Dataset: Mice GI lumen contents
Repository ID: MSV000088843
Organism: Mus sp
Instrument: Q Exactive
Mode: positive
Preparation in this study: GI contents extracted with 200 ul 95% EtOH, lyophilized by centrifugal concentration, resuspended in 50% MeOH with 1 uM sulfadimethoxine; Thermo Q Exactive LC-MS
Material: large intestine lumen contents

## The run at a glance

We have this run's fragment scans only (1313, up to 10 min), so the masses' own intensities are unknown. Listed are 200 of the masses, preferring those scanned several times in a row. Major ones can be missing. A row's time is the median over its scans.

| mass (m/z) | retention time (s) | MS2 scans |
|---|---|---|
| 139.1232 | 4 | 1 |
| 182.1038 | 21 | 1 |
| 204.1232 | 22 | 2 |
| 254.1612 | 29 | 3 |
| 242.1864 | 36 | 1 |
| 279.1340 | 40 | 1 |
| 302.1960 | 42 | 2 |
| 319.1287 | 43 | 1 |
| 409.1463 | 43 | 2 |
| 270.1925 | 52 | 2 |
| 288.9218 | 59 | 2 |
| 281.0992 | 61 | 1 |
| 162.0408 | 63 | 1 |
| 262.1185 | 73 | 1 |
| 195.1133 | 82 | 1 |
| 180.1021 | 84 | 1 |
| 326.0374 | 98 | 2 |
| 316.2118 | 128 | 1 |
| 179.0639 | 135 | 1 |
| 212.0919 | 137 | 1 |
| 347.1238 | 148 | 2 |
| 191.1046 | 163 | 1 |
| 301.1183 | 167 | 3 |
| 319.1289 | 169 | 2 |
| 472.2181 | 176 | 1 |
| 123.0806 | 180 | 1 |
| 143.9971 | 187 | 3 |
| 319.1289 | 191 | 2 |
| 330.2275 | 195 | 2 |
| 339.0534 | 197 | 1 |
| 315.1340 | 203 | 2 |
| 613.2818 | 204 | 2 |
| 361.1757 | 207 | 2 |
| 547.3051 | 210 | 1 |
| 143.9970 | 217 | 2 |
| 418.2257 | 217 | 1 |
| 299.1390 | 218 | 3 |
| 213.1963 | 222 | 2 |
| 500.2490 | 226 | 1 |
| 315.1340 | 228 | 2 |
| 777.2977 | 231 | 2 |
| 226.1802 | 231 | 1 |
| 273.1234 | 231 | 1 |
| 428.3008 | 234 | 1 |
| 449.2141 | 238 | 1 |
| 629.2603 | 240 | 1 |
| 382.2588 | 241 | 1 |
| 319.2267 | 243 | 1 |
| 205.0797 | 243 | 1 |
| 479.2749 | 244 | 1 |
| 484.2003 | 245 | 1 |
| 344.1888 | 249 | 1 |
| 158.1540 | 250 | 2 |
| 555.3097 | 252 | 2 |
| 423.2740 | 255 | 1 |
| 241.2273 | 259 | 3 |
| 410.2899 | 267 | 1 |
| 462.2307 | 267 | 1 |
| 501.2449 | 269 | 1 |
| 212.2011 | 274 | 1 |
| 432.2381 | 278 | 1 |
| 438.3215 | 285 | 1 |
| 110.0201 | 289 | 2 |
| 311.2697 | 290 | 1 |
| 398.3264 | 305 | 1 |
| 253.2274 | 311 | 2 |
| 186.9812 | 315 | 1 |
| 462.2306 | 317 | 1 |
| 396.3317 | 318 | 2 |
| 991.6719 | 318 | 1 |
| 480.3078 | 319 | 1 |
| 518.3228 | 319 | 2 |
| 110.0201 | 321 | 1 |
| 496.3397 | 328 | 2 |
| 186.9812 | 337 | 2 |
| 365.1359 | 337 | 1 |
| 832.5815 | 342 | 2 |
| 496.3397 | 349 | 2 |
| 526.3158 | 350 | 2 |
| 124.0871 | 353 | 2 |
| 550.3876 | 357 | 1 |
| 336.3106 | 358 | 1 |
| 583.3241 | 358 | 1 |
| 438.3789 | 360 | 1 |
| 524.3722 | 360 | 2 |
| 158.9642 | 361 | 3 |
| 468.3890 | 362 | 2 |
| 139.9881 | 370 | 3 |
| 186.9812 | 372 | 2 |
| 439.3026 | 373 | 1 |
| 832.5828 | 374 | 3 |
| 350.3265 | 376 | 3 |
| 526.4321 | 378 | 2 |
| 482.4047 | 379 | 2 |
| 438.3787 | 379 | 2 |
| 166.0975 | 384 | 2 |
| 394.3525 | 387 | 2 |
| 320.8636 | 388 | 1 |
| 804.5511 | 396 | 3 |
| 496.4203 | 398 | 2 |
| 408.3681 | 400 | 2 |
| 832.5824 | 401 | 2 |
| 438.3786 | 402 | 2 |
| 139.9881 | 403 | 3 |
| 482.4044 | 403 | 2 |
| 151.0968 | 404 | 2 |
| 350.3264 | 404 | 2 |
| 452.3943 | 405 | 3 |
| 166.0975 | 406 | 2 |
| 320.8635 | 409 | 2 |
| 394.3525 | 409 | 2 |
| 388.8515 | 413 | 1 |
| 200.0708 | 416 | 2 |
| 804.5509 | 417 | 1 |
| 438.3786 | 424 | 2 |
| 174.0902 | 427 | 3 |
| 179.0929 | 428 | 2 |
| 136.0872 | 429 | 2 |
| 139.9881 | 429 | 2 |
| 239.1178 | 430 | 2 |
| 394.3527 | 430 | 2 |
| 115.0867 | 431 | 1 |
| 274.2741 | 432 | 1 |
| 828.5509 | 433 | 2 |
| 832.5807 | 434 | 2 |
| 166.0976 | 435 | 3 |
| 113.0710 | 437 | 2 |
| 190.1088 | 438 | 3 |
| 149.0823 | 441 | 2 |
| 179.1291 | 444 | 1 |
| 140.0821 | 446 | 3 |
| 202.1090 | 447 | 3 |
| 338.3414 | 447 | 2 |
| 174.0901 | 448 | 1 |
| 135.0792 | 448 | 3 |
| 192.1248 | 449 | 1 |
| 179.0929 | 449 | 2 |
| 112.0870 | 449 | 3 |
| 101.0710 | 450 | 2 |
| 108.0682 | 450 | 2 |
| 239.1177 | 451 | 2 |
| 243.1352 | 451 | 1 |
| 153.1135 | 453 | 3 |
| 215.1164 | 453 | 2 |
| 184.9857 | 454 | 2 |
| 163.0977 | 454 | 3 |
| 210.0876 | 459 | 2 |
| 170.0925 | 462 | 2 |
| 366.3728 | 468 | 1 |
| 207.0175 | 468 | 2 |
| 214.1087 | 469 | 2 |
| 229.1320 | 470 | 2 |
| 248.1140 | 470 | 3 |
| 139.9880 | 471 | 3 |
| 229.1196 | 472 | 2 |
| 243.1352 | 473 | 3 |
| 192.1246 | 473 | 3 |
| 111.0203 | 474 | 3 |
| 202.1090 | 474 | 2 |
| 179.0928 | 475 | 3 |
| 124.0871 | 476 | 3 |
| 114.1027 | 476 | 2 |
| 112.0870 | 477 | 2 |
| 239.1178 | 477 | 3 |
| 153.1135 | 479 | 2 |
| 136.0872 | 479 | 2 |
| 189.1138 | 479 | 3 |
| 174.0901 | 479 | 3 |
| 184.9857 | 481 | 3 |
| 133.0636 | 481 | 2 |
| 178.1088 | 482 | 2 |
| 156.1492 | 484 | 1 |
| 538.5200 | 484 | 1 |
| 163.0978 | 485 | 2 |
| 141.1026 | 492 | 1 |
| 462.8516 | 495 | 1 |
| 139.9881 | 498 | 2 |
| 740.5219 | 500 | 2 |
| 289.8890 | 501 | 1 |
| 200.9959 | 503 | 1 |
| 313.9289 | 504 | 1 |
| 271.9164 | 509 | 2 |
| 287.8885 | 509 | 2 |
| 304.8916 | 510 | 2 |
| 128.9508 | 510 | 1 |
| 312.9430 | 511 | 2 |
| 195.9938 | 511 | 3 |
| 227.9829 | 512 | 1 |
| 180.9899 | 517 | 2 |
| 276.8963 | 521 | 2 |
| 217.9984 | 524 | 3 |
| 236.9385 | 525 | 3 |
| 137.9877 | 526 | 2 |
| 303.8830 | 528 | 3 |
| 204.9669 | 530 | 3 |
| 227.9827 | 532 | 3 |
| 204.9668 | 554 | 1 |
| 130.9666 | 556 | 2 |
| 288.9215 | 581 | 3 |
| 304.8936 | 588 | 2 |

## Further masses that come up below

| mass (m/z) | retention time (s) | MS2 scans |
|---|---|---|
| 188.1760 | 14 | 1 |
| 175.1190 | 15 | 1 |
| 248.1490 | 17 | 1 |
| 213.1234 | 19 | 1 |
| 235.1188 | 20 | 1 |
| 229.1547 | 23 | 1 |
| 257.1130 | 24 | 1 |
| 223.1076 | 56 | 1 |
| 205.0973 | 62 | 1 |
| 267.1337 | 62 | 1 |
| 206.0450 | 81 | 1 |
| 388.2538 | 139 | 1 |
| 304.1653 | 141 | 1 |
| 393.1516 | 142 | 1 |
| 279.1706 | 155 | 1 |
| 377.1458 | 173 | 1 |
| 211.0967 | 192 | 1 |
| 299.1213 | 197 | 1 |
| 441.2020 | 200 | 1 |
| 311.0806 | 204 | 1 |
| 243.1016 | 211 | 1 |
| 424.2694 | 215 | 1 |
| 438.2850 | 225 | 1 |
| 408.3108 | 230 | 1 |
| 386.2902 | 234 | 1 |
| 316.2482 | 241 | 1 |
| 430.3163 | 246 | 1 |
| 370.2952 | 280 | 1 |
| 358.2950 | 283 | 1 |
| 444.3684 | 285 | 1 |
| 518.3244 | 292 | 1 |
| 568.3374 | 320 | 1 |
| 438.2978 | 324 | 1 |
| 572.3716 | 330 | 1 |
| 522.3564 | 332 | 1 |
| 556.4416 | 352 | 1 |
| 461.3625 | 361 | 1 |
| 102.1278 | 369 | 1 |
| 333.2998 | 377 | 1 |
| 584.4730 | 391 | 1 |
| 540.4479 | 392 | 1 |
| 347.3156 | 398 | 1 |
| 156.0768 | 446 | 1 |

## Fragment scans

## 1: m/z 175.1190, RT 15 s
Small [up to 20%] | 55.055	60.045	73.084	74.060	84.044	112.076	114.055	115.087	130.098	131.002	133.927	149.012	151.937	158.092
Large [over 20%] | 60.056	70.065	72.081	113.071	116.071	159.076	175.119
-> [M+H]+ of C6H14N4O2; a weak lead is Arginine, NC(N)=NCCCC(N)C(=O)O or something close to it.
Annotated peaks: 175.119 = C6H15N4O2+ (precursor); 158.092 = C6H12N3O2+ (NH3 lost); 130.098 = C5H12N3O+ (CH3NO lost); 116.071 = C5H10NO2+ (CH5N3 lost); 115.087 = C5H11N2O+ (CH4N2O lost); 114.055 = C5H8NO2+ (CH7N3 lost); 113.071 = C5H9N2O+ (CH6N2O lost); 74.060 = C3H8NO+; 72.081 = C4H10N+; 70.065 = C4H8N+; 55.055 = C4H7+
Candidates for C6H14N4O2 [M+H]+, with the chance of each: Arginine, NC(N)=NCCCC(N)C(=O)O 0.48; not listed 0.52

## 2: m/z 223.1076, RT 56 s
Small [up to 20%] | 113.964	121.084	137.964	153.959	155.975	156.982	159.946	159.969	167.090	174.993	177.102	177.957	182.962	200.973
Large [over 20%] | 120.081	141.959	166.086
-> Likely Glycyl-phenylalanine, NCC(=O)NC(Cc1ccccc1)C(=O)O or a close isomer (C11H14N2O3, [M+H]+). Class: Carboxylic acids and derivatives.
Annotated peaks: 177.102 = C10H13N2O+ (CH2O2 lost); 166.086 = C9H12NO2+ (C2H3NO lost); 120.081 = C8H10N+

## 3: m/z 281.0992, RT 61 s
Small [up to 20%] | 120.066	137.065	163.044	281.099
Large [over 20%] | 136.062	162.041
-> [M+H]+ of C10H12N6O4; best candidate, uncertain: 3-hydroxy-2-(7H-purin-6-ylcarbamoylamino)butanoic acid, CC(O)C(NC(=O)Nc1ncnc2nc[nH]c12)C(=O)O.
Annotated peaks: 281.099 = C10H13N6O4+ (precursor); 162.041 = C6H4N5O+; 136.062 = C5H6N5+; 120.066 = C4H10NO3+
Candidates for C10H12N6O4 [M+H]+, with the chance of each: 3-hydroxy-2-(7H-purin-6-ylcarbamoylamino)butanoic acid, CC(O)C(NC(=O)Nc1ncnc2nc[nH]c12)C(=O)O 0.56; not listed 0.44

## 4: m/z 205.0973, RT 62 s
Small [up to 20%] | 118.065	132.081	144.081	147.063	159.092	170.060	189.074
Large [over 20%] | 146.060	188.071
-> Level 2: Tryptophan | C11H12N2O2 | [M+H]+ | NC(Cc1c[nH]c2ccccc12)C(=O)O Alternative with the same formula: O=C(O)CNCc1c[nH]c2ccccc12. Belongs to Organoheterocyclic compounds > Indoles and derivatives.
Annotated peaks: 188.071 = C11H10NO2+ (NH3 lost); 170.060 = C11H8NO+ (H2O + NH3 lost); 159.092 = C10H11N2+ (CH2O2 lost); 146.060 = C9H8NO+ (C2H5NO lost); 144.081 = C10H10N+ (CH3NO2 lost); 132.081 = C9H10N+ (C2H3NO2 lost); 118.065 = C8H8N+ (C3H5NO2 lost)

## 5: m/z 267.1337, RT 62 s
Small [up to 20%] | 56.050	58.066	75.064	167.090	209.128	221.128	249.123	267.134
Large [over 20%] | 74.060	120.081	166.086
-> [M+H]+, C13H18N2O4, CC(O)C(N)C(=O)NC(Cc1ccccc1)C(=O)O, H-Thr-Phe-OH [level 2] No standard was run, so an isomer is possible. Class: Carboxylic acids and derivatives.
Annotated peaks: 267.134 = C13H19N2O4+ (precursor); 249.123 = C13H17N2O3+ (H2O lost); 221.128 = C12H17N2O2+ (CH2O2 lost); 166.086 = C9H12NO2+ from *NC(Cc1ccccc1)C(=O)O; 120.081 = C8H10N+ phenylalanine immonium; 74.060 = C3H8NO+; 58.066 = C3H8N+; 56.050 = C3H6N+

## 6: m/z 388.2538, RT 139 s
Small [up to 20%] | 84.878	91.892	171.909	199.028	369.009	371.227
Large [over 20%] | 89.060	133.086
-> Likely Octaethylene glycol, OCCOCCOCCOCCOCCOCCOCCOCCO (C16H34O9, [M+NH4]+). Class: Organooxygen compounds.
Annotated peaks: 371.227 = C16H35O9+ (NH3 lost); 133.086 = C6H13O3+ from *CCOCCOCCO; 89.060 = C4H9O2+ from *CCOCCO
Candidates for C16H34O9 [M+NH4]+, with the chance of each: Octaethylene glycol, OCCOCCOCCOCCOCCOCCOCCOCCO 0.88; not listed 0.12

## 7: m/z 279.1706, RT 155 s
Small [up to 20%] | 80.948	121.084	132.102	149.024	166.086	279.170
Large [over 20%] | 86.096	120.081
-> [M+H]+ of C15H22N2O3; a weak lead is H-Phe-Leu-OH, CC(C)CC(NC(=O)C(N)Cc1ccccc1)C(=O)O or something close to it. Class: Carboxylic acids and derivatives.
Annotated peaks: 279.170 = C15H23N2O3+ (precursor); 149.024 = C8H5O3+; 132.102 = C6H14NO2+; 120.081 = C8H10N+; 86.096 = C5H12N+

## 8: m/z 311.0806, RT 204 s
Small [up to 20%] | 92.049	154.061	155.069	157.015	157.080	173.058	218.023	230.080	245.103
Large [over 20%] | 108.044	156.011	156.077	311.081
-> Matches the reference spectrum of Sulfadimethoxine. Formula C12H14N4O4S, ion [M+H]+, structure COc1cc(NS(=O)(=O)c2ccc(N)cc2)nc(OC)n1. The spectrum does not separate it from Sulfadoxine (COc1ncnc(NS(=O)(=O)c2ccc(N)cc2)c1OC). (Benzenoids / Benzene and substituted derivatives).
Annotated peaks: 311.081 = C12H15N4O4S+ (precursor); 245.103 = C12H13N4O2+ (H2O2S lost); 218.023 = C6H8N3O4S+ (C6H7N lost); 156.077 = C6H10N3O2+; 156.011 = C6H6NO2S+; 154.061 = C6H8N3O2+; 108.044 = C6H6NO+; 92.049 = C6H6N+

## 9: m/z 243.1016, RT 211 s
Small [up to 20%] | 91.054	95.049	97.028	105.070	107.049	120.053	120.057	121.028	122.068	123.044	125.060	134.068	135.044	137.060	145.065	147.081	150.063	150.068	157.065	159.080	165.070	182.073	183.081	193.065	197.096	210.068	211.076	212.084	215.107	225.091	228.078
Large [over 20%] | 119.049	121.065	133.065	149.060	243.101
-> Likely Pinostilbene, COc1cc(O)cc(C=Cc2ccc(O)cc2)c1 or a close isomer (C15H14O3, [M+H]+). Class: Stilbenes.
Annotated peaks: 243.101 = C15H15O3+ (precursor); 228.078 = C14H12O3+•; 225.091 = C15H13O2+ (H2O lost); 215.107 = C14H15O2+ (CO lost); 211.076 = C14H11O2+ (CH4O lost); 197.096 = C14H13O+ (CH2O2 lost); 193.065 = C14H9O+; 183.081 = C13H11O+ (C2H4O2 lost); 165.070 = C13H9+ (C2H6O3 lost); 159.080 = C11H11O+ (C4H4O2 lost); 157.065 = C11H9O+ (C4H6O2 lost); 149.060 = C9H9O2+ (C6H6O lost); 147.081 = C10H11O+ (C5H4O2 lost); 145.065 = C10H9O+ (C5H6O2 lost); 137.060 = C8H9O2+; 135.044 = C8H7O2+; 133.065 = C9H9O+; 125.060 = C7H9O2+; 123.044 = C7H7O2+; 121.065 = C8H9O+; 121.028 = C7H5O2+; 119.049 = C8H7O+; 107.049 = C7H7O+; 105.070 = C8H9+; 95.049 = C6H7O+; 91.054 = C7H7+
Candidates for C15H14O3 [M+H]+, with the chance of each: Pinostilbene, COc1cc(O)cc(C=Cc2ccc(O)cc2)c1 0.36; 3-[2-(2-hydroxyphenyl)ethenyl]-5-methoxyphenol, COc1cc(O)cc(C=Cc2ccccc2O)c1 0.11; Desoxyrhapontigenin, COc1ccc(C=Cc2cc(O)cc(O)c2)cc1 0.05; 3-[(E)-2-(3-hydroxyphenyl)ethenyl]-5-methoxyphenol, COc1cc(O)cc(C=Cc2cccc(O)c2)c1 0.03; not listed 0.45

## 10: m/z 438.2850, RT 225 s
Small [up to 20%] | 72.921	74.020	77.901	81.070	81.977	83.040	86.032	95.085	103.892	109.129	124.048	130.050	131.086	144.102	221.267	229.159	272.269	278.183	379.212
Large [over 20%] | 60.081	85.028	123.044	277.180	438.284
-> acylcarnitine; CAR 17:4;O2; C24H39NO6; [M+H]+. The places of the oxygens and of any double bond are not determined.
Annotated peaks: 438.284 = C24H40NO6+ (precursor); 379.212 = C21H31O6+ (C3H9N lost); 277.180 = C17H25O3+; 229.159 = C16H21O+; 144.102 = C7H14NO2+; 131.086 = C10H11+; 130.050 = C5H8NO3+; 123.044 = C7H7O2+; 95.085 = C7H11+; 85.028 = C4H5O2+; 81.070 = C6H9+; 60.081 = C3H10N+

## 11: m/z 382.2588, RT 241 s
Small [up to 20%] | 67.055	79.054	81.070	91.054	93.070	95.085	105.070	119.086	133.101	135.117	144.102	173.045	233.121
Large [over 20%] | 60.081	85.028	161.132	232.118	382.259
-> [M+H]+ of CAR 14:3;O, C21H35NO5 (rule-based lipid annotation). Only the carbons, unsaturation and extra oxygens of the chain are known.
Annotated peaks: 382.259 = C21H36NO5+ (precursor); 232.118 = C10H18NO5+; 161.132 = C12H17+; 144.102 = C7H14NO2+; 135.117 = C10H15+; 119.086 = C9H11+; 105.070 = C8H9+; 95.085 = C7H11+; 93.070 = C7H9+; 91.054 = C7H7+; 85.028 = C4H5O2+; 81.070 = C6H9+; 79.054 = C6H7+; 67.055 = C5H7+; 60.081 = C3H10N+

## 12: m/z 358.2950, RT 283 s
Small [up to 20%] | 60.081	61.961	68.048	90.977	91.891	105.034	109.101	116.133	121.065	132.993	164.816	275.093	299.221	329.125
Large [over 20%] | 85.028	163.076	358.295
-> acylcarnitine; CAR 13:0; C20H39NO4; [M+H]+. Branching and the place of the chain on the backbone are not determined.
Annotated peaks: 358.295 = C20H40NO4+ (precursor); 299.221 = C17H31O4+ (C3H9N lost); 163.076 = C10H11O2+; 121.065 = C8H9O+; 109.101 = C8H13+; 105.034 = C7H5O+; 85.028 = C4H5O2+; 60.081 = C3H10N+

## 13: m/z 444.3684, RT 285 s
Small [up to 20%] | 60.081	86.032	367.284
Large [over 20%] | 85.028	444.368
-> Lipid: CAR 18:0;O (C25H49NO5, [M+H]+).
Annotated peaks: 444.368 = C25H50NO5+ (precursor); 85.028 = C4H5O2+; 60.081 = C3H10N+

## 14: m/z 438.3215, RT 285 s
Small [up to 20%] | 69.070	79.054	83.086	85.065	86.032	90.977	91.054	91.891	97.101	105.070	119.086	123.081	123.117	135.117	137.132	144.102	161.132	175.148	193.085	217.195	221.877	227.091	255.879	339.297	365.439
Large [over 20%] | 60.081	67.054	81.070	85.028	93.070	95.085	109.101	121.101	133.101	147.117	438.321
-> CAR 18:3;O, C25H43NO5, [M+H]+; acylcarnitine by its class-specific fragments. Only the carbons, unsaturation and extra oxygens of the chain are known.
Annotated peaks: 438.321 = C25H44NO5+ (precursor); 227.091 = C11H15O5+; 217.195 = C16H25+; 193.085 = C11H13O3+; 175.148 = C13H19+; 161.132 = C12H17+; 147.117 = C11H15+; 144.102 = C7H14NO2+; 137.132 = C10H17+; 135.117 = C10H15+; 133.101 = C10H13+; 123.117 = C9H15+; 123.081 = C8H11O+; 121.101 = C9H13+; 119.086 = C9H11+; 109.101 = C8H13+; 105.070 = C8H9+; 97.101 = C7H13+; 95.085 = C7H11+; 93.070 = C7H9+; 91.054 = C7H7+; 85.065 = C5H9O+; 85.028 = C4H5O2+; 83.086 = C6H11+; 81.070 = C6H9+; 79.054 = C6H7+; 69.070 = C5H9+; 67.054 = C5H7+; 60.081 = C3H10N+

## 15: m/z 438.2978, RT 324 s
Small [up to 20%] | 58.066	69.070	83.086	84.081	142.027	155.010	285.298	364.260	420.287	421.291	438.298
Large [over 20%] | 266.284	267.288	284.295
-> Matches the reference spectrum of LPE O-16:1: C21H44NO6P, ion [M+H]+. Double-bond position and branching are not determined. Compound class: ether lysophosphatidylethanolamine.
Annotated peaks: 438.298 = C21H45NO6P+ (precursor); 420.287 = C21H43NO5P+ (H2O lost); 364.260 = C18H39NO4P+ (C3H6O2 lost); 284.295 = C18H38NO+; 266.284 = C18H36N+; 155.010 = C3H8O5P+; 142.027 = C2H9NO4P+; 84.081 = C5H10N+; 83.086 = C6H11+

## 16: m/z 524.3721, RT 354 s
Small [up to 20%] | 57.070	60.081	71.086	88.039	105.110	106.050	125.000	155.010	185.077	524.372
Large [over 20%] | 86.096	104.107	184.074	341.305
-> lysophosphatidylcholine; LPC 18:0; C26H54NO7P; [M+H]+. Branching and the place of the chain on the backbone are not determined.
Annotated peaks: 524.372 = C26H55NO7P+ (precursor); 341.305 = C21H41O3+; 184.074 = C5H15NO4P+; 155.010 = C3H8O5P+; 125.000 = C2H6O4P+; 106.050 = C3H8NO3+; 104.107 = C5H14NO+; 88.039 = C3H6NO2+; 86.096 = C5H12N+; 60.081 = C3H10N+; 57.070 = C4H9+

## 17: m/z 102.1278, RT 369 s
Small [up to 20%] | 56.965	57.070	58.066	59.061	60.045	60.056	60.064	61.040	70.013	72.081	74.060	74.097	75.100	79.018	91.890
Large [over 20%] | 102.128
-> Likely Triethylamine, CCN(CC)CC (C6H15N, [M+H]+).

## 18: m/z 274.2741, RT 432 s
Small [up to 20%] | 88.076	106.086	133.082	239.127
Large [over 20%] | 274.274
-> [M+H]+ of C16H35NO2; a weak lead is Lauryldiethanolamine, CCCCCCCCCCCCN(CCO)CCO or something close to it.
Annotated peaks: 274.274 = C16H36NO2+ (precursor); 106.086 = C4H12NO2+; 88.076 = C4H10NO+

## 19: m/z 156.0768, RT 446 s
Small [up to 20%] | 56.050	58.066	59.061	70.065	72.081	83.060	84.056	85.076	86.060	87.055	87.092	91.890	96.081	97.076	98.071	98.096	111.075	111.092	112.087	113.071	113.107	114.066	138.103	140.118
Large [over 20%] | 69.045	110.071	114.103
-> [M+H]+ of C6H9N3O2; best candidate, uncertain: histidine, NC(Cc1c[nH]cn1)C(=O)O.
Annotated peaks: 114.066 = C4H8N3O+ (C2H2O lost); 113.071 = C5H9N2O+ (HNCO lost); 112.087 = C5H10N3+ (CO2 lost); 110.071 = C5H8N3+ (CH2O2 lost); 98.071 = C4H8N3+ (C2H2O2 lost); 97.076 = C5H9N2+ (CHNO2 lost); 87.055 = C3H7N2O+ (C3H3NO lost); 85.076 = C4H9N2+ (C2HNO2 lost); 72.081 = C4H10N+ (C2N2O2 lost); 70.065 = C4H8N+ (C2H2N2O2 lost); 69.045 = C3H5N2+ (C3H5NO2 lost); 59.061 = C2H7N2+ (C4H3NO2 lost); 56.050 = C3H6N+
Candidates for C6H9N3O2 [M+H]+, with the chance of each: histidine, NC(Cc1c[nH]cn1)C(=O)O 0.63; not listed 0.37

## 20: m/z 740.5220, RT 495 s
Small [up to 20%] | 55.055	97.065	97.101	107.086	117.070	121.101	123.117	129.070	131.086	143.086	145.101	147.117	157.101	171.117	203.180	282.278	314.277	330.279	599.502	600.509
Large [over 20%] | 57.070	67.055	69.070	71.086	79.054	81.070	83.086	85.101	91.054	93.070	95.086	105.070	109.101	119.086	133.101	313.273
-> Level 3: C41H74NO8P | [M+H]+ | PE 36:4 or isomer. Only the total of carbons and double bonds is known. Class: phosphatidylethanolamine.
Annotated peaks: 599.502 = C39H67O4+; 330.279 = C22H36NO+; 313.273 = C19H37O3+; 282.278 = C18H36NO+; 203.180 = C15H23+; 171.117 = C13H15+; 157.101 = C12H13+; 147.117 = C11H15+; 145.101 = C11H13+; 143.086 = C11H11+; 133.101 = C10H13+; 131.086 = C10H11+; 129.070 = C10H9+; 123.117 = C9H15+; 121.101 = C9H13+; 119.086 = C9H11+; 117.070 = C9H9+; 109.101 = C8H13+; 107.086 = C8H11+; 105.070 = C8H9+; 97.101 = C7H13+; 97.065 = C6H9O+; 95.086 = C7H11+; 93.070 = C7H9+; 91.054 = C7H7+

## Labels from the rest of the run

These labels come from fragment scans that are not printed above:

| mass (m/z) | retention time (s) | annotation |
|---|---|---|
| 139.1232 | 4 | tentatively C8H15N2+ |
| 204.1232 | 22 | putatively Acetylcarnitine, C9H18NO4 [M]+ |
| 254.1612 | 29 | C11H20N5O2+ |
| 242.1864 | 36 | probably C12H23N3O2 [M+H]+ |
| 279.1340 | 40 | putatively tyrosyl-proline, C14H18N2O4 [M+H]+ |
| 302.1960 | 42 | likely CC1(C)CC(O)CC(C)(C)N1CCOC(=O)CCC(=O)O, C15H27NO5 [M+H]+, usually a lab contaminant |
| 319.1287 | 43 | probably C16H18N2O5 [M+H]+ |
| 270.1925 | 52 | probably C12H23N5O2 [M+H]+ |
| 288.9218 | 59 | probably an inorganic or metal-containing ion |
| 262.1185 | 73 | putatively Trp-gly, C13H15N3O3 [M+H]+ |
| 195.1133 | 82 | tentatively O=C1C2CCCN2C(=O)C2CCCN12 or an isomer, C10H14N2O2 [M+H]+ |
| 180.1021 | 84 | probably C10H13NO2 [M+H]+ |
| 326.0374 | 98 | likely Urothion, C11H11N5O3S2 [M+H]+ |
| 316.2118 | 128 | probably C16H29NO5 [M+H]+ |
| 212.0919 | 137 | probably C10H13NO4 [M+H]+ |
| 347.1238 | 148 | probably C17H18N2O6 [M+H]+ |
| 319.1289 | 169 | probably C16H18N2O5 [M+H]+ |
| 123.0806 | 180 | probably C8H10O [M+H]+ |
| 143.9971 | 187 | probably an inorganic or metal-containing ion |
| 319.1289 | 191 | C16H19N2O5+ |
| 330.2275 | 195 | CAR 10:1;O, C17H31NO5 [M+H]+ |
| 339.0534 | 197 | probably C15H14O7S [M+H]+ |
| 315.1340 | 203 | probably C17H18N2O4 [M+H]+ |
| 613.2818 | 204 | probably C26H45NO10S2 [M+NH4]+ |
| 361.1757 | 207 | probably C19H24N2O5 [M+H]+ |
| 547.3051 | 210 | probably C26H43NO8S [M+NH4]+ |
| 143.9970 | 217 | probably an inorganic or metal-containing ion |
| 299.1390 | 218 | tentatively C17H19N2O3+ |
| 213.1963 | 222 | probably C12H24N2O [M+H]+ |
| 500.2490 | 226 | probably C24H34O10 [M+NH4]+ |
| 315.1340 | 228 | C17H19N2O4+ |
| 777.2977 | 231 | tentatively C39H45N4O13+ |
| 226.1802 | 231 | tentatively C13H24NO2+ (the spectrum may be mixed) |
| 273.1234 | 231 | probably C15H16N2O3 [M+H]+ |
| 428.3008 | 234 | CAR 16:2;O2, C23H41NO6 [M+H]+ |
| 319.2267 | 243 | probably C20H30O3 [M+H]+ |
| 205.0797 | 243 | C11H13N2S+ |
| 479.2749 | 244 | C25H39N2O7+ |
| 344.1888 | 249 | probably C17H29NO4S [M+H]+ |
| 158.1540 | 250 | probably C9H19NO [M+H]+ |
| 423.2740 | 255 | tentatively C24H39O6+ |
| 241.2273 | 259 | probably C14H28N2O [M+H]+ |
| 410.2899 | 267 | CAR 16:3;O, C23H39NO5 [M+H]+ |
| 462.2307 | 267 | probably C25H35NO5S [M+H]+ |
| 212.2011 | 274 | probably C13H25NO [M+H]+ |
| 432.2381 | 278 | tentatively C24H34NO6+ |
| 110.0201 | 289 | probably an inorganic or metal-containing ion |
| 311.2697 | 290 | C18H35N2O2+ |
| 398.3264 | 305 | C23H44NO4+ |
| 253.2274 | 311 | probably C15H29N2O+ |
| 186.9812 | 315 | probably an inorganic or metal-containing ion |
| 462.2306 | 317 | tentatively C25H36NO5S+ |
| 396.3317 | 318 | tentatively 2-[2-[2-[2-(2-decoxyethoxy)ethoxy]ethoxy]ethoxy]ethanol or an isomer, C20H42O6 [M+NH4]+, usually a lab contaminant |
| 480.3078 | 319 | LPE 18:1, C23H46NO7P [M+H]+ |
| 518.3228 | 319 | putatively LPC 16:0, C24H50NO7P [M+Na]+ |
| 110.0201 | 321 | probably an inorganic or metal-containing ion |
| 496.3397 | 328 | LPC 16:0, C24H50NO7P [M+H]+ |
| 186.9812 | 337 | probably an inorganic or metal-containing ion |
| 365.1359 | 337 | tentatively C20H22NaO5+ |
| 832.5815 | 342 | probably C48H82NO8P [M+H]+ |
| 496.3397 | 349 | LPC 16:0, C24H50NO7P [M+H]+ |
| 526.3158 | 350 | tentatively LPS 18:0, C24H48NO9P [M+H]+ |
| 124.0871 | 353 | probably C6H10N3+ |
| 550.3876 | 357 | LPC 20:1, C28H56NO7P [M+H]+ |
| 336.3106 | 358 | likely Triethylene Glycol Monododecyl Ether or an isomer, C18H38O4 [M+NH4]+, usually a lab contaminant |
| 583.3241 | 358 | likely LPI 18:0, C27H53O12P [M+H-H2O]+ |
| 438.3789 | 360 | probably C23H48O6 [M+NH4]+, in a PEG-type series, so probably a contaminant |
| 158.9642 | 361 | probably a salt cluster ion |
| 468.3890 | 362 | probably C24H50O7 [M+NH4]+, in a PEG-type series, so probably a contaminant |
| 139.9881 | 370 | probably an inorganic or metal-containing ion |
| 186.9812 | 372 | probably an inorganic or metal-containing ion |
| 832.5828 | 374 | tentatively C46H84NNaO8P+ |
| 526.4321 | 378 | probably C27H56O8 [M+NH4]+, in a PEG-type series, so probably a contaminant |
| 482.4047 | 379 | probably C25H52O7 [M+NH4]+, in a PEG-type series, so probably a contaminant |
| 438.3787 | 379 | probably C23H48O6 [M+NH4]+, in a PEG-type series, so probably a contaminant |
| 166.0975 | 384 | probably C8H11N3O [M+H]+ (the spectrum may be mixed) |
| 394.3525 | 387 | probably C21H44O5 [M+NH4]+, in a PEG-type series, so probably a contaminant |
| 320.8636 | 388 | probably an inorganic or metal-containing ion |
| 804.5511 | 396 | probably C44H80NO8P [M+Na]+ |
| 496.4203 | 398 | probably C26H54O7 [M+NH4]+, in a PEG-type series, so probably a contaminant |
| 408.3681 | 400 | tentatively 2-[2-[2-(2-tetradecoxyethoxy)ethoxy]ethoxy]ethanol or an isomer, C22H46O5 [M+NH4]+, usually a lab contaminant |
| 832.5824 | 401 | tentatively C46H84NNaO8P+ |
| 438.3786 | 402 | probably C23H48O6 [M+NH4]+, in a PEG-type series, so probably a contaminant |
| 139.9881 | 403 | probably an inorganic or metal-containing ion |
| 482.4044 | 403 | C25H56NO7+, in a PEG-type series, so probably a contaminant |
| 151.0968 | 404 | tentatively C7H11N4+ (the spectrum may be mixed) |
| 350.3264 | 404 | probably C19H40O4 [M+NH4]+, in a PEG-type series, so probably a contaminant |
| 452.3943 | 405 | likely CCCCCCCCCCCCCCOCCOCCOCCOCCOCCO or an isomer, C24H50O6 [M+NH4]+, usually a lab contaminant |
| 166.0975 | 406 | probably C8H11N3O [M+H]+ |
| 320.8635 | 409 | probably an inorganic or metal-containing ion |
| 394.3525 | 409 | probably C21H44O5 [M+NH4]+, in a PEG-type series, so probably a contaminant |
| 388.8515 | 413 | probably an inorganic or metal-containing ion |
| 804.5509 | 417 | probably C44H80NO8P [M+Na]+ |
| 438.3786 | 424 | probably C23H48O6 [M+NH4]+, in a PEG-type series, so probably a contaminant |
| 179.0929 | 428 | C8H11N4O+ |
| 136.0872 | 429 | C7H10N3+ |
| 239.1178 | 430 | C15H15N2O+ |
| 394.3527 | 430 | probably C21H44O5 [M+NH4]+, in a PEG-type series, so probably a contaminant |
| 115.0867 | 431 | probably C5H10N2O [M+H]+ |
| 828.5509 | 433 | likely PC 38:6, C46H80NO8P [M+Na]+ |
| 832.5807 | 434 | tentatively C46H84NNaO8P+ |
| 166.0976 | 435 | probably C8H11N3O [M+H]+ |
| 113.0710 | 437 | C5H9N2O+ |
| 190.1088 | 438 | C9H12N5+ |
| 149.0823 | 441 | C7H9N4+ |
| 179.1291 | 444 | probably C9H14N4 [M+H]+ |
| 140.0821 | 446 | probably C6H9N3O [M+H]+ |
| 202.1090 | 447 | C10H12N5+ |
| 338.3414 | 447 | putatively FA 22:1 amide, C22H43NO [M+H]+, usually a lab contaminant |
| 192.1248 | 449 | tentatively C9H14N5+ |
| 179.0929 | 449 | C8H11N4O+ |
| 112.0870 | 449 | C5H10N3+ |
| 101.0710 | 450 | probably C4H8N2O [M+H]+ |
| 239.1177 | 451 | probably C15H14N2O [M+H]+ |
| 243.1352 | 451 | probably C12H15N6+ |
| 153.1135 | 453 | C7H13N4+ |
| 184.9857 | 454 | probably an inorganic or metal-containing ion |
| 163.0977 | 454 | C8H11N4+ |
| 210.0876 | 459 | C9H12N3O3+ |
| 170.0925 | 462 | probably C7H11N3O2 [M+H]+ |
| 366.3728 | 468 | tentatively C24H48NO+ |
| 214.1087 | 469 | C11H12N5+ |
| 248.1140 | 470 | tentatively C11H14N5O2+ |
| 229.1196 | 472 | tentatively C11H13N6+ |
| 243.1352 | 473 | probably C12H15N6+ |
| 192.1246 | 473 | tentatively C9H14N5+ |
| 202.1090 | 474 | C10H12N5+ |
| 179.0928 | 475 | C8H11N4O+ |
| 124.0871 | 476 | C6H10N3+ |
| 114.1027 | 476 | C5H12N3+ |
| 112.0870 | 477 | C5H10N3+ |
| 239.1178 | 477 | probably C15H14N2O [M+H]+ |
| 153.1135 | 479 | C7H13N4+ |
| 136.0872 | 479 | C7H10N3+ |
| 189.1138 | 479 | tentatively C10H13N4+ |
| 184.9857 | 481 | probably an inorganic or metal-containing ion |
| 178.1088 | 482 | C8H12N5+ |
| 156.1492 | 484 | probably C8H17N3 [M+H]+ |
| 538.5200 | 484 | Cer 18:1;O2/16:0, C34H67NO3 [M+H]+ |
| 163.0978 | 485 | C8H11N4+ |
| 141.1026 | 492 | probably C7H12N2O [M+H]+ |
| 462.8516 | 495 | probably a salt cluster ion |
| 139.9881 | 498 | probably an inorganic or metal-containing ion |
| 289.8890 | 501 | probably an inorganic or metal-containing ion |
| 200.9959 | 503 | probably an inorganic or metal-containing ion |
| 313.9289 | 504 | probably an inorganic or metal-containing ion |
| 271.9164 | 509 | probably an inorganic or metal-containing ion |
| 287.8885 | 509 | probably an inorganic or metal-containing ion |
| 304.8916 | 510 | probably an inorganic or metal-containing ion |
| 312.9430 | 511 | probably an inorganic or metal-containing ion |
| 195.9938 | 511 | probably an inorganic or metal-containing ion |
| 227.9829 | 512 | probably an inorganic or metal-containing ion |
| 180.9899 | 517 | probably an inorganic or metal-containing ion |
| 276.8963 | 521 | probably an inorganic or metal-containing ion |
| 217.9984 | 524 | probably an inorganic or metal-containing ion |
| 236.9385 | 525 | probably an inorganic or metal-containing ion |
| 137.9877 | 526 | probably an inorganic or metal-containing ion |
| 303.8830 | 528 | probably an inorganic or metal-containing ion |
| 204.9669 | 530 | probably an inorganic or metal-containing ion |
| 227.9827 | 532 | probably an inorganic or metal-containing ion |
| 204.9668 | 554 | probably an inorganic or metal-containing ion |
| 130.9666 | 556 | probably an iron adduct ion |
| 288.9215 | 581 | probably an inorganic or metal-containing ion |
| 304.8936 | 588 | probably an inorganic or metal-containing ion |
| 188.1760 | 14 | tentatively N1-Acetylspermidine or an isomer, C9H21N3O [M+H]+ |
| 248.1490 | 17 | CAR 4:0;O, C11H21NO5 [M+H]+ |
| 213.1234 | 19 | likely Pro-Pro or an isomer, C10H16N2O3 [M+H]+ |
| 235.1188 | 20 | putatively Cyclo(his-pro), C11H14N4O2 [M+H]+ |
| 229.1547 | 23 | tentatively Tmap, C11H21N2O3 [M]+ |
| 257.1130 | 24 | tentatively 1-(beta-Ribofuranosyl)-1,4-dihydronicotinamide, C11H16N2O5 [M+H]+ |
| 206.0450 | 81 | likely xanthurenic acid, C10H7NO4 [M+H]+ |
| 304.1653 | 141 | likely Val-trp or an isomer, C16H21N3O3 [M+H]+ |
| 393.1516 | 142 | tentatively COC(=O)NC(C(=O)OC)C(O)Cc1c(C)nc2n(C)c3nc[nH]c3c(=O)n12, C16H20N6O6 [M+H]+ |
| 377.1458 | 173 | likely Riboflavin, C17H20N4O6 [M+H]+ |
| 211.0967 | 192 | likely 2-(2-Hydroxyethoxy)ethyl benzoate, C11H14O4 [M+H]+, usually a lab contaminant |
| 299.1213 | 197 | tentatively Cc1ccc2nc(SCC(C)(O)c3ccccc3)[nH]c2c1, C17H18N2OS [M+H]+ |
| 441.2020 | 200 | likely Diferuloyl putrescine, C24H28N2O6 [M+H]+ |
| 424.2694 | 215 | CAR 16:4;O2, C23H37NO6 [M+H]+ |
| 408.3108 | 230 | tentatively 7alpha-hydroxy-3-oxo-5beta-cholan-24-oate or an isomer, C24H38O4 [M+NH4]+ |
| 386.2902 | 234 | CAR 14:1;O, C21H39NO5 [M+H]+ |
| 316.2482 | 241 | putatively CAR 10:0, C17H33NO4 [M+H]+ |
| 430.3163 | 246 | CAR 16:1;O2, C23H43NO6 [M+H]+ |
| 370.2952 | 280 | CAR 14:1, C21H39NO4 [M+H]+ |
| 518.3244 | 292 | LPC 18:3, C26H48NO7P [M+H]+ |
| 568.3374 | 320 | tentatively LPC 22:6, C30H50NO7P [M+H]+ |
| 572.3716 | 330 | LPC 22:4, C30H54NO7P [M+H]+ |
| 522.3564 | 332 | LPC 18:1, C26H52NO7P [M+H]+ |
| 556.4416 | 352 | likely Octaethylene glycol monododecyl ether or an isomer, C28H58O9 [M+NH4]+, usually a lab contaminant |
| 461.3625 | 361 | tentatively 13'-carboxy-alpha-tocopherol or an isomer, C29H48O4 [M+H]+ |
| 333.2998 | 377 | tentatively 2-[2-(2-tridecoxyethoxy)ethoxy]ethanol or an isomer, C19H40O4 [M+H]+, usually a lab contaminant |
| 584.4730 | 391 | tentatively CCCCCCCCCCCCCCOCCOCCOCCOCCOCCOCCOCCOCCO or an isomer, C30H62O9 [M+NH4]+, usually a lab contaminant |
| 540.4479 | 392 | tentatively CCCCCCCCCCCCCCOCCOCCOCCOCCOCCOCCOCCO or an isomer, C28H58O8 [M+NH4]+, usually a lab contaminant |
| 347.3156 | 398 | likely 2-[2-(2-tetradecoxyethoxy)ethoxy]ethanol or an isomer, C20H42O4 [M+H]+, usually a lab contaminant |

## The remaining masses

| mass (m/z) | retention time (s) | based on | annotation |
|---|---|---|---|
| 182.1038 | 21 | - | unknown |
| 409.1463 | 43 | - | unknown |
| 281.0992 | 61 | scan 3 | tentatively 3-hydroxy-2-(7H-purin-6-ylcarbamoylamino)butanoic acid, C10H12N6O4 [M+H]+ |
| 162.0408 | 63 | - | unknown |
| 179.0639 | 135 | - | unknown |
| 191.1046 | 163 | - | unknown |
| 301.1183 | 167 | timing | probably [M+H-H2O]+ of the molecule that gives 319.1289 (C16H18N2O5) |
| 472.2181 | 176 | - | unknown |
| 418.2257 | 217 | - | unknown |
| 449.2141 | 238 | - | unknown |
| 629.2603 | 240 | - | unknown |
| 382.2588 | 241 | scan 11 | CAR 14:3;O, C21H35NO5 [M+H]+ |
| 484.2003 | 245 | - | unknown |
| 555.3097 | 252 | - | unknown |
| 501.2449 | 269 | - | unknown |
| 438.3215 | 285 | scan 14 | CAR 18:3;O, C25H43NO5 [M+H]+ |
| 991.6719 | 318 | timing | probably [2M+H]+ of the molecule that gives 518.3228 (putatively LPC 16:0) |
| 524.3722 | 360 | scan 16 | LPC 18:0, C26H54NO7P [M+H]+ |
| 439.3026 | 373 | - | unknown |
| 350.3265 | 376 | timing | probably [M+NH4]+ of the molecule that gives 333.2998 (tentatively 2-[2-(2-tridecoxyethoxy)ethoxy]ethanol or an isomer), usually a lab contaminant |
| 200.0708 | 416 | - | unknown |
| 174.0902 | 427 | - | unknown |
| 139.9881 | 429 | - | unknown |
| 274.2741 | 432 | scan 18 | tentatively Lauryldiethanolamine or an isomer, C16H35NO2 [M+H]+, usually a lab contaminant |
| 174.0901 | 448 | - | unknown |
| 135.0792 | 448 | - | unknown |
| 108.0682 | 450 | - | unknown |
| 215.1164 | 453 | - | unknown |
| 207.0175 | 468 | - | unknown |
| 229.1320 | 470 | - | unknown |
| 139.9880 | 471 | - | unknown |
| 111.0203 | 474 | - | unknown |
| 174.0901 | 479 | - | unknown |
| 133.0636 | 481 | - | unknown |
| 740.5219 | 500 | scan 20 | tentatively PE 36:4 or an isomer, C41H74NO8P [M+H]+ |
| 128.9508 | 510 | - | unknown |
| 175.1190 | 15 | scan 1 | tentatively Arginine or an isomer, C6H14N4O2 [M+H]+ |
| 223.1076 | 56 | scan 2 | likely Glycyl-phenylalanine or an isomer, C11H14N2O3 [M+H]+ |
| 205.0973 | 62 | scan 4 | putatively Tryptophan or an isomer, C11H12N2O2 [M+H]+ |
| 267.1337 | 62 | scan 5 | putatively H-Thr-Phe-OH, C13H18N2O4 [M+H]+ |
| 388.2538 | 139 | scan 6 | likely Octaethylene glycol, C16H34O9 [M+NH4]+, usually a lab contaminant |
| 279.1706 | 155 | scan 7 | tentatively H-Phe-Leu-OH or an isomer, C15H22N2O3 [M+H]+ |
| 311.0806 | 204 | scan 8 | putatively Sulfadimethoxine or an isomer, C12H14N4O4S [M+H]+, often an added standard |
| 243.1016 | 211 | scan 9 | likely Pinostilbene or an isomer, C15H14O3 [M+H]+ |
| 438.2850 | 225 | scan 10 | CAR 17:4;O2, C24H39NO6 [M+H]+ |
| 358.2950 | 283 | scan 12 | CAR 13:0, C20H39NO4 [M+H]+ |
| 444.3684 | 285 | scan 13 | CAR 18:0;O, C25H49NO5 [M+H]+ |
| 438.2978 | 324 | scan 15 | putatively LPE O-16:1, C21H44NO6P [M+H]+ |
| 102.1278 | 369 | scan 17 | likely Triethylamine, C6H15N [M+H]+, usually a lab contaminant |
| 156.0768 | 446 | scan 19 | tentatively histidine, C6H9N3O2 [M+H]+ |

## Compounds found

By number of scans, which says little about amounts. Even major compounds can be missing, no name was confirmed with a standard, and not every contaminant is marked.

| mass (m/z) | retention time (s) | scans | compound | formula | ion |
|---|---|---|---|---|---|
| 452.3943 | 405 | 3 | likely CCCCCCCCCCCCCCOCCOCCOCCOCCOCCO or an isomer, usually a lab contaminant | C24H50O6 | [M+NH4]+ |
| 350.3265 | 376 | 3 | tentatively 2-[2-(2-tridecoxyethoxy)ethoxy]ethanol or an isomer, usually a lab contaminant | C19H40O4 | probably [M+NH4]+ |
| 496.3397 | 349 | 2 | LPC 16:0 | C24H50NO7P | [M+H]+ |
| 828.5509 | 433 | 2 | likely PC 38:6 | C46H80NO8P | [M+Na]+ |
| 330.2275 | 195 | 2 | CAR 10:1;O | C17H31NO5 | [M+H]+ |
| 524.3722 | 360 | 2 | LPC 18:0 | C26H54NO7P | [M+H]+ |
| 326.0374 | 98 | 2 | likely Urothion | C11H11N5O3S2 | [M+H]+ |
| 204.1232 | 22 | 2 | putatively Acetylcarnitine | C9H18NO4 | [M]+ |
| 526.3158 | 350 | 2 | tentatively LPS 18:0 | C24H48NO9P | [M+H]+ |
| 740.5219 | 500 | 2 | tentatively PE 36:4 or an isomer | C41H74NO8P | [M+H]+ |
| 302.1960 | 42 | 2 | likely CC1(C)CC(O)CC(C)(C)N1CCOC(=O)CCC(=O)O, usually a lab contaminant | C15H27NO5 | [M+H]+ |
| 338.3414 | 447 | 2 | putatively FA 22:1 amide, usually a lab contaminant | C22H43NO | [M+H]+ |
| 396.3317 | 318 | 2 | tentatively 2-[2-[2-[2-(2-decoxyethoxy)ethoxy]ethoxy]ethoxy]ethanol or an isomer, usually a lab contaminant | C20H42O6 | [M+NH4]+ |
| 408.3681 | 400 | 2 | tentatively 2-[2-[2-(2-tetradecoxyethoxy)ethoxy]ethoxy]ethanol or an isomer, usually a lab contaminant | C22H46O5 | [M+NH4]+ |
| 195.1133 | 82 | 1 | tentatively O=C1C2CCCN2C(=O)C2CCCN12 or an isomer | C10H14N2O2 | [M+H]+ |
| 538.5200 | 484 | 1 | Cer 18:1;O2/16:0 | C34H67NO3 | [M+H]+ |
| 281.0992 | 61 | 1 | tentatively 3-hydroxy-2-(7H-purin-6-ylcarbamoylamino)butanoic acid | C10H12N6O4 | [M+H]+ |
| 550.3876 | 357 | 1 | LPC 20:1 | C28H56NO7P | [M+H]+ |
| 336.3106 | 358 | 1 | likely Triethylene Glycol Monododecyl Ether or an isomer, usually a lab contaminant | C18H38O4 | [M+NH4]+ |
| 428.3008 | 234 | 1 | CAR 16:2;O2 | C23H41NO6 | [M+H]+ |
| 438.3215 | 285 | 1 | CAR 18:3;O | C25H43NO5 | [M+H]+ |
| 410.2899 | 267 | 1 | CAR 16:3;O | C23H39NO5 | [M+H]+ |
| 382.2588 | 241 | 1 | CAR 14:3;O | C21H35NO5 | [M+H]+ |
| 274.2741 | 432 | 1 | tentatively Lauryldiethanolamine or an isomer, usually a lab contaminant | C16H35NO2 | [M+H]+ |
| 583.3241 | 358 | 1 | likely LPI 18:0 | C27H53O12P | [M+H-H2O]+ |
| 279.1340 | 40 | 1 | putatively tyrosyl-proline | C14H18N2O4 | [M+H]+ |
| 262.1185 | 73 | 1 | putatively Trp-gly | C13H15N3O3 | [M+H]+ |
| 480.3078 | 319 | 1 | LPE 18:1 | C23H46NO7P | [M+H]+ |
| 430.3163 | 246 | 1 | CAR 16:1;O2 | C23H43NO6 | [M+H]+ |
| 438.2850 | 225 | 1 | CAR 17:4;O2 | C24H39NO6 | [M+H]+ |
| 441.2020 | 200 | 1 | likely Diferuloyl putrescine | C24H28N2O6 | [M+H]+ |
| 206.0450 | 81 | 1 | likely xanthurenic acid | C10H7NO4 | [M+H]+ |
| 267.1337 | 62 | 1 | putatively H-Thr-Phe-OH | C13H18N2O4 | [M+H]+ |
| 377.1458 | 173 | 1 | likely Riboflavin | C17H20N4O6 | [M+H]+ |
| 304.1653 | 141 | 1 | likely Val-trp or an isomer | C16H21N3O3 | [M+H]+ |
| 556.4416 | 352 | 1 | likely Octaethylene glycol monododecyl ether or an isomer, usually a lab contaminant | C28H58O9 | [M+NH4]+ |
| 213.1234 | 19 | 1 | likely Pro-Pro or an isomer | C10H16N2O3 | [M+H]+ |
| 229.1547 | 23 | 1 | tentatively Tmap | C11H21N2O3 | [M]+ |
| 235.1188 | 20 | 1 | putatively Cyclo(his-pro) | C11H14N4O2 | [M+H]+ |
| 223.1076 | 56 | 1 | likely Glycyl-phenylalanine or an isomer | C11H14N2O3 | [M+H]+ |
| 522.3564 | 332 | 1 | LPC 18:1 | C26H52NO7P | [M+H]+ |
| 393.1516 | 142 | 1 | tentatively COC(=O)NC(C(=O)OC)C(O)Cc1c(C)nc2n(C)c3nc[nH]c3c(=O)n12 | C16H20N6O6 | [M+H]+ |
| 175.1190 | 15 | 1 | tentatively Arginine or an isomer | C6H14N4O2 | [M+H]+ |
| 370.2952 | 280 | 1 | CAR 14:1 | C21H39NO4 | [M+H]+ |
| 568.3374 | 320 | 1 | tentatively LPC 22:6 | C30H50NO7P | [M+H]+ |
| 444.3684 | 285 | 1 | CAR 18:0;O | C25H49NO5 | [M+H]+ |
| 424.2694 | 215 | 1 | CAR 16:4;O2 | C23H37NO6 | [M+H]+ |
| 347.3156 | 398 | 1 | likely 2-[2-(2-tetradecoxyethoxy)ethoxy]ethanol or an isomer, usually a lab contaminant | C20H42O4 | [M+H]+ |
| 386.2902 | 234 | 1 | CAR 14:1;O | C21H39NO5 | [M+H]+ |
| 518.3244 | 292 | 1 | LPC 18:3 | C26H48NO7P | [M+H]+ |
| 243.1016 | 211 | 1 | likely Pinostilbene or an isomer | C15H14O3 | [M+H]+ |
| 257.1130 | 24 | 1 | tentatively 1-(beta-Ribofuranosyl)-1,4-dihydronicotinamide | C11H16N2O5 | [M+H]+ |
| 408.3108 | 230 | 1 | tentatively 7alpha-hydroxy-3-oxo-5beta-cholan-24-oate or an isomer | C24H38O4 | [M+NH4]+ |
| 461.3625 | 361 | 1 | tentatively 13'-carboxy-alpha-tocopherol or an isomer | C29H48O4 | [M+H]+ |
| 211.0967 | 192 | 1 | likely 2-(2-Hydroxyethoxy)ethyl benzoate, usually a lab contaminant | C11H14O4 | [M+H]+ |
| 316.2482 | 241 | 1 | putatively CAR 10:0 | C17H33NO4 | [M+H]+ |
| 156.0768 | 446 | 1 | tentatively histidine | C6H9N3O2 | [M+H]+ |
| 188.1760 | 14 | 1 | tentatively N1-Acetylspermidine or an isomer | C9H21N3O | [M+H]+ |
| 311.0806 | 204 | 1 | putatively Sulfadimethoxine or an isomer, often an added standard | C12H14N4O4S | [M+H]+ |
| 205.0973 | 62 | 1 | putatively Tryptophan or an isomer | C11H12N2O2 | [M+H]+ |
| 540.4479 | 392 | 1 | tentatively CCCCCCCCCCCCCCOCCOCCOCCOCCOCCOCCOCCO or an isomer, usually a lab contaminant | C28H58O8 | [M+NH4]+ |
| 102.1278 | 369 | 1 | likely Triethylamine, usually a lab contaminant | C6H15N | [M+H]+ |
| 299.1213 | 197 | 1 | tentatively Cc1ccc2nc(SCC(C)(O)c3ccccc3)[nH]c2c1 | C17H18N2OS | [M+H]+ |
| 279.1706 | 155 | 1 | tentatively H-Phe-Leu-OH or an isomer | C15H22N2O3 | [M+H]+ |
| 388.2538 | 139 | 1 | likely Octaethylene glycol, usually a lab contaminant | C16H34O9 | [M+NH4]+ |
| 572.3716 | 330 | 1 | LPC 22:4 | C30H54NO7P | [M+H]+ |
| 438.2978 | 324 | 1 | putatively LPE O-16:1 | C21H44NO6P | [M+H]+ |
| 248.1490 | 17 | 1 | CAR 4:0;O | C11H21NO5 | [M+H]+ |
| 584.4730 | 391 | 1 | tentatively CCCCCCCCCCCCCCOCCOCCOCCOCCOCCOCCOCCOCCO or an isomer, usually a lab contaminant | C30H62O9 | [M+NH4]+ |
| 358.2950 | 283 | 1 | CAR 13:0 | C20H39NO4 | [M+H]+ |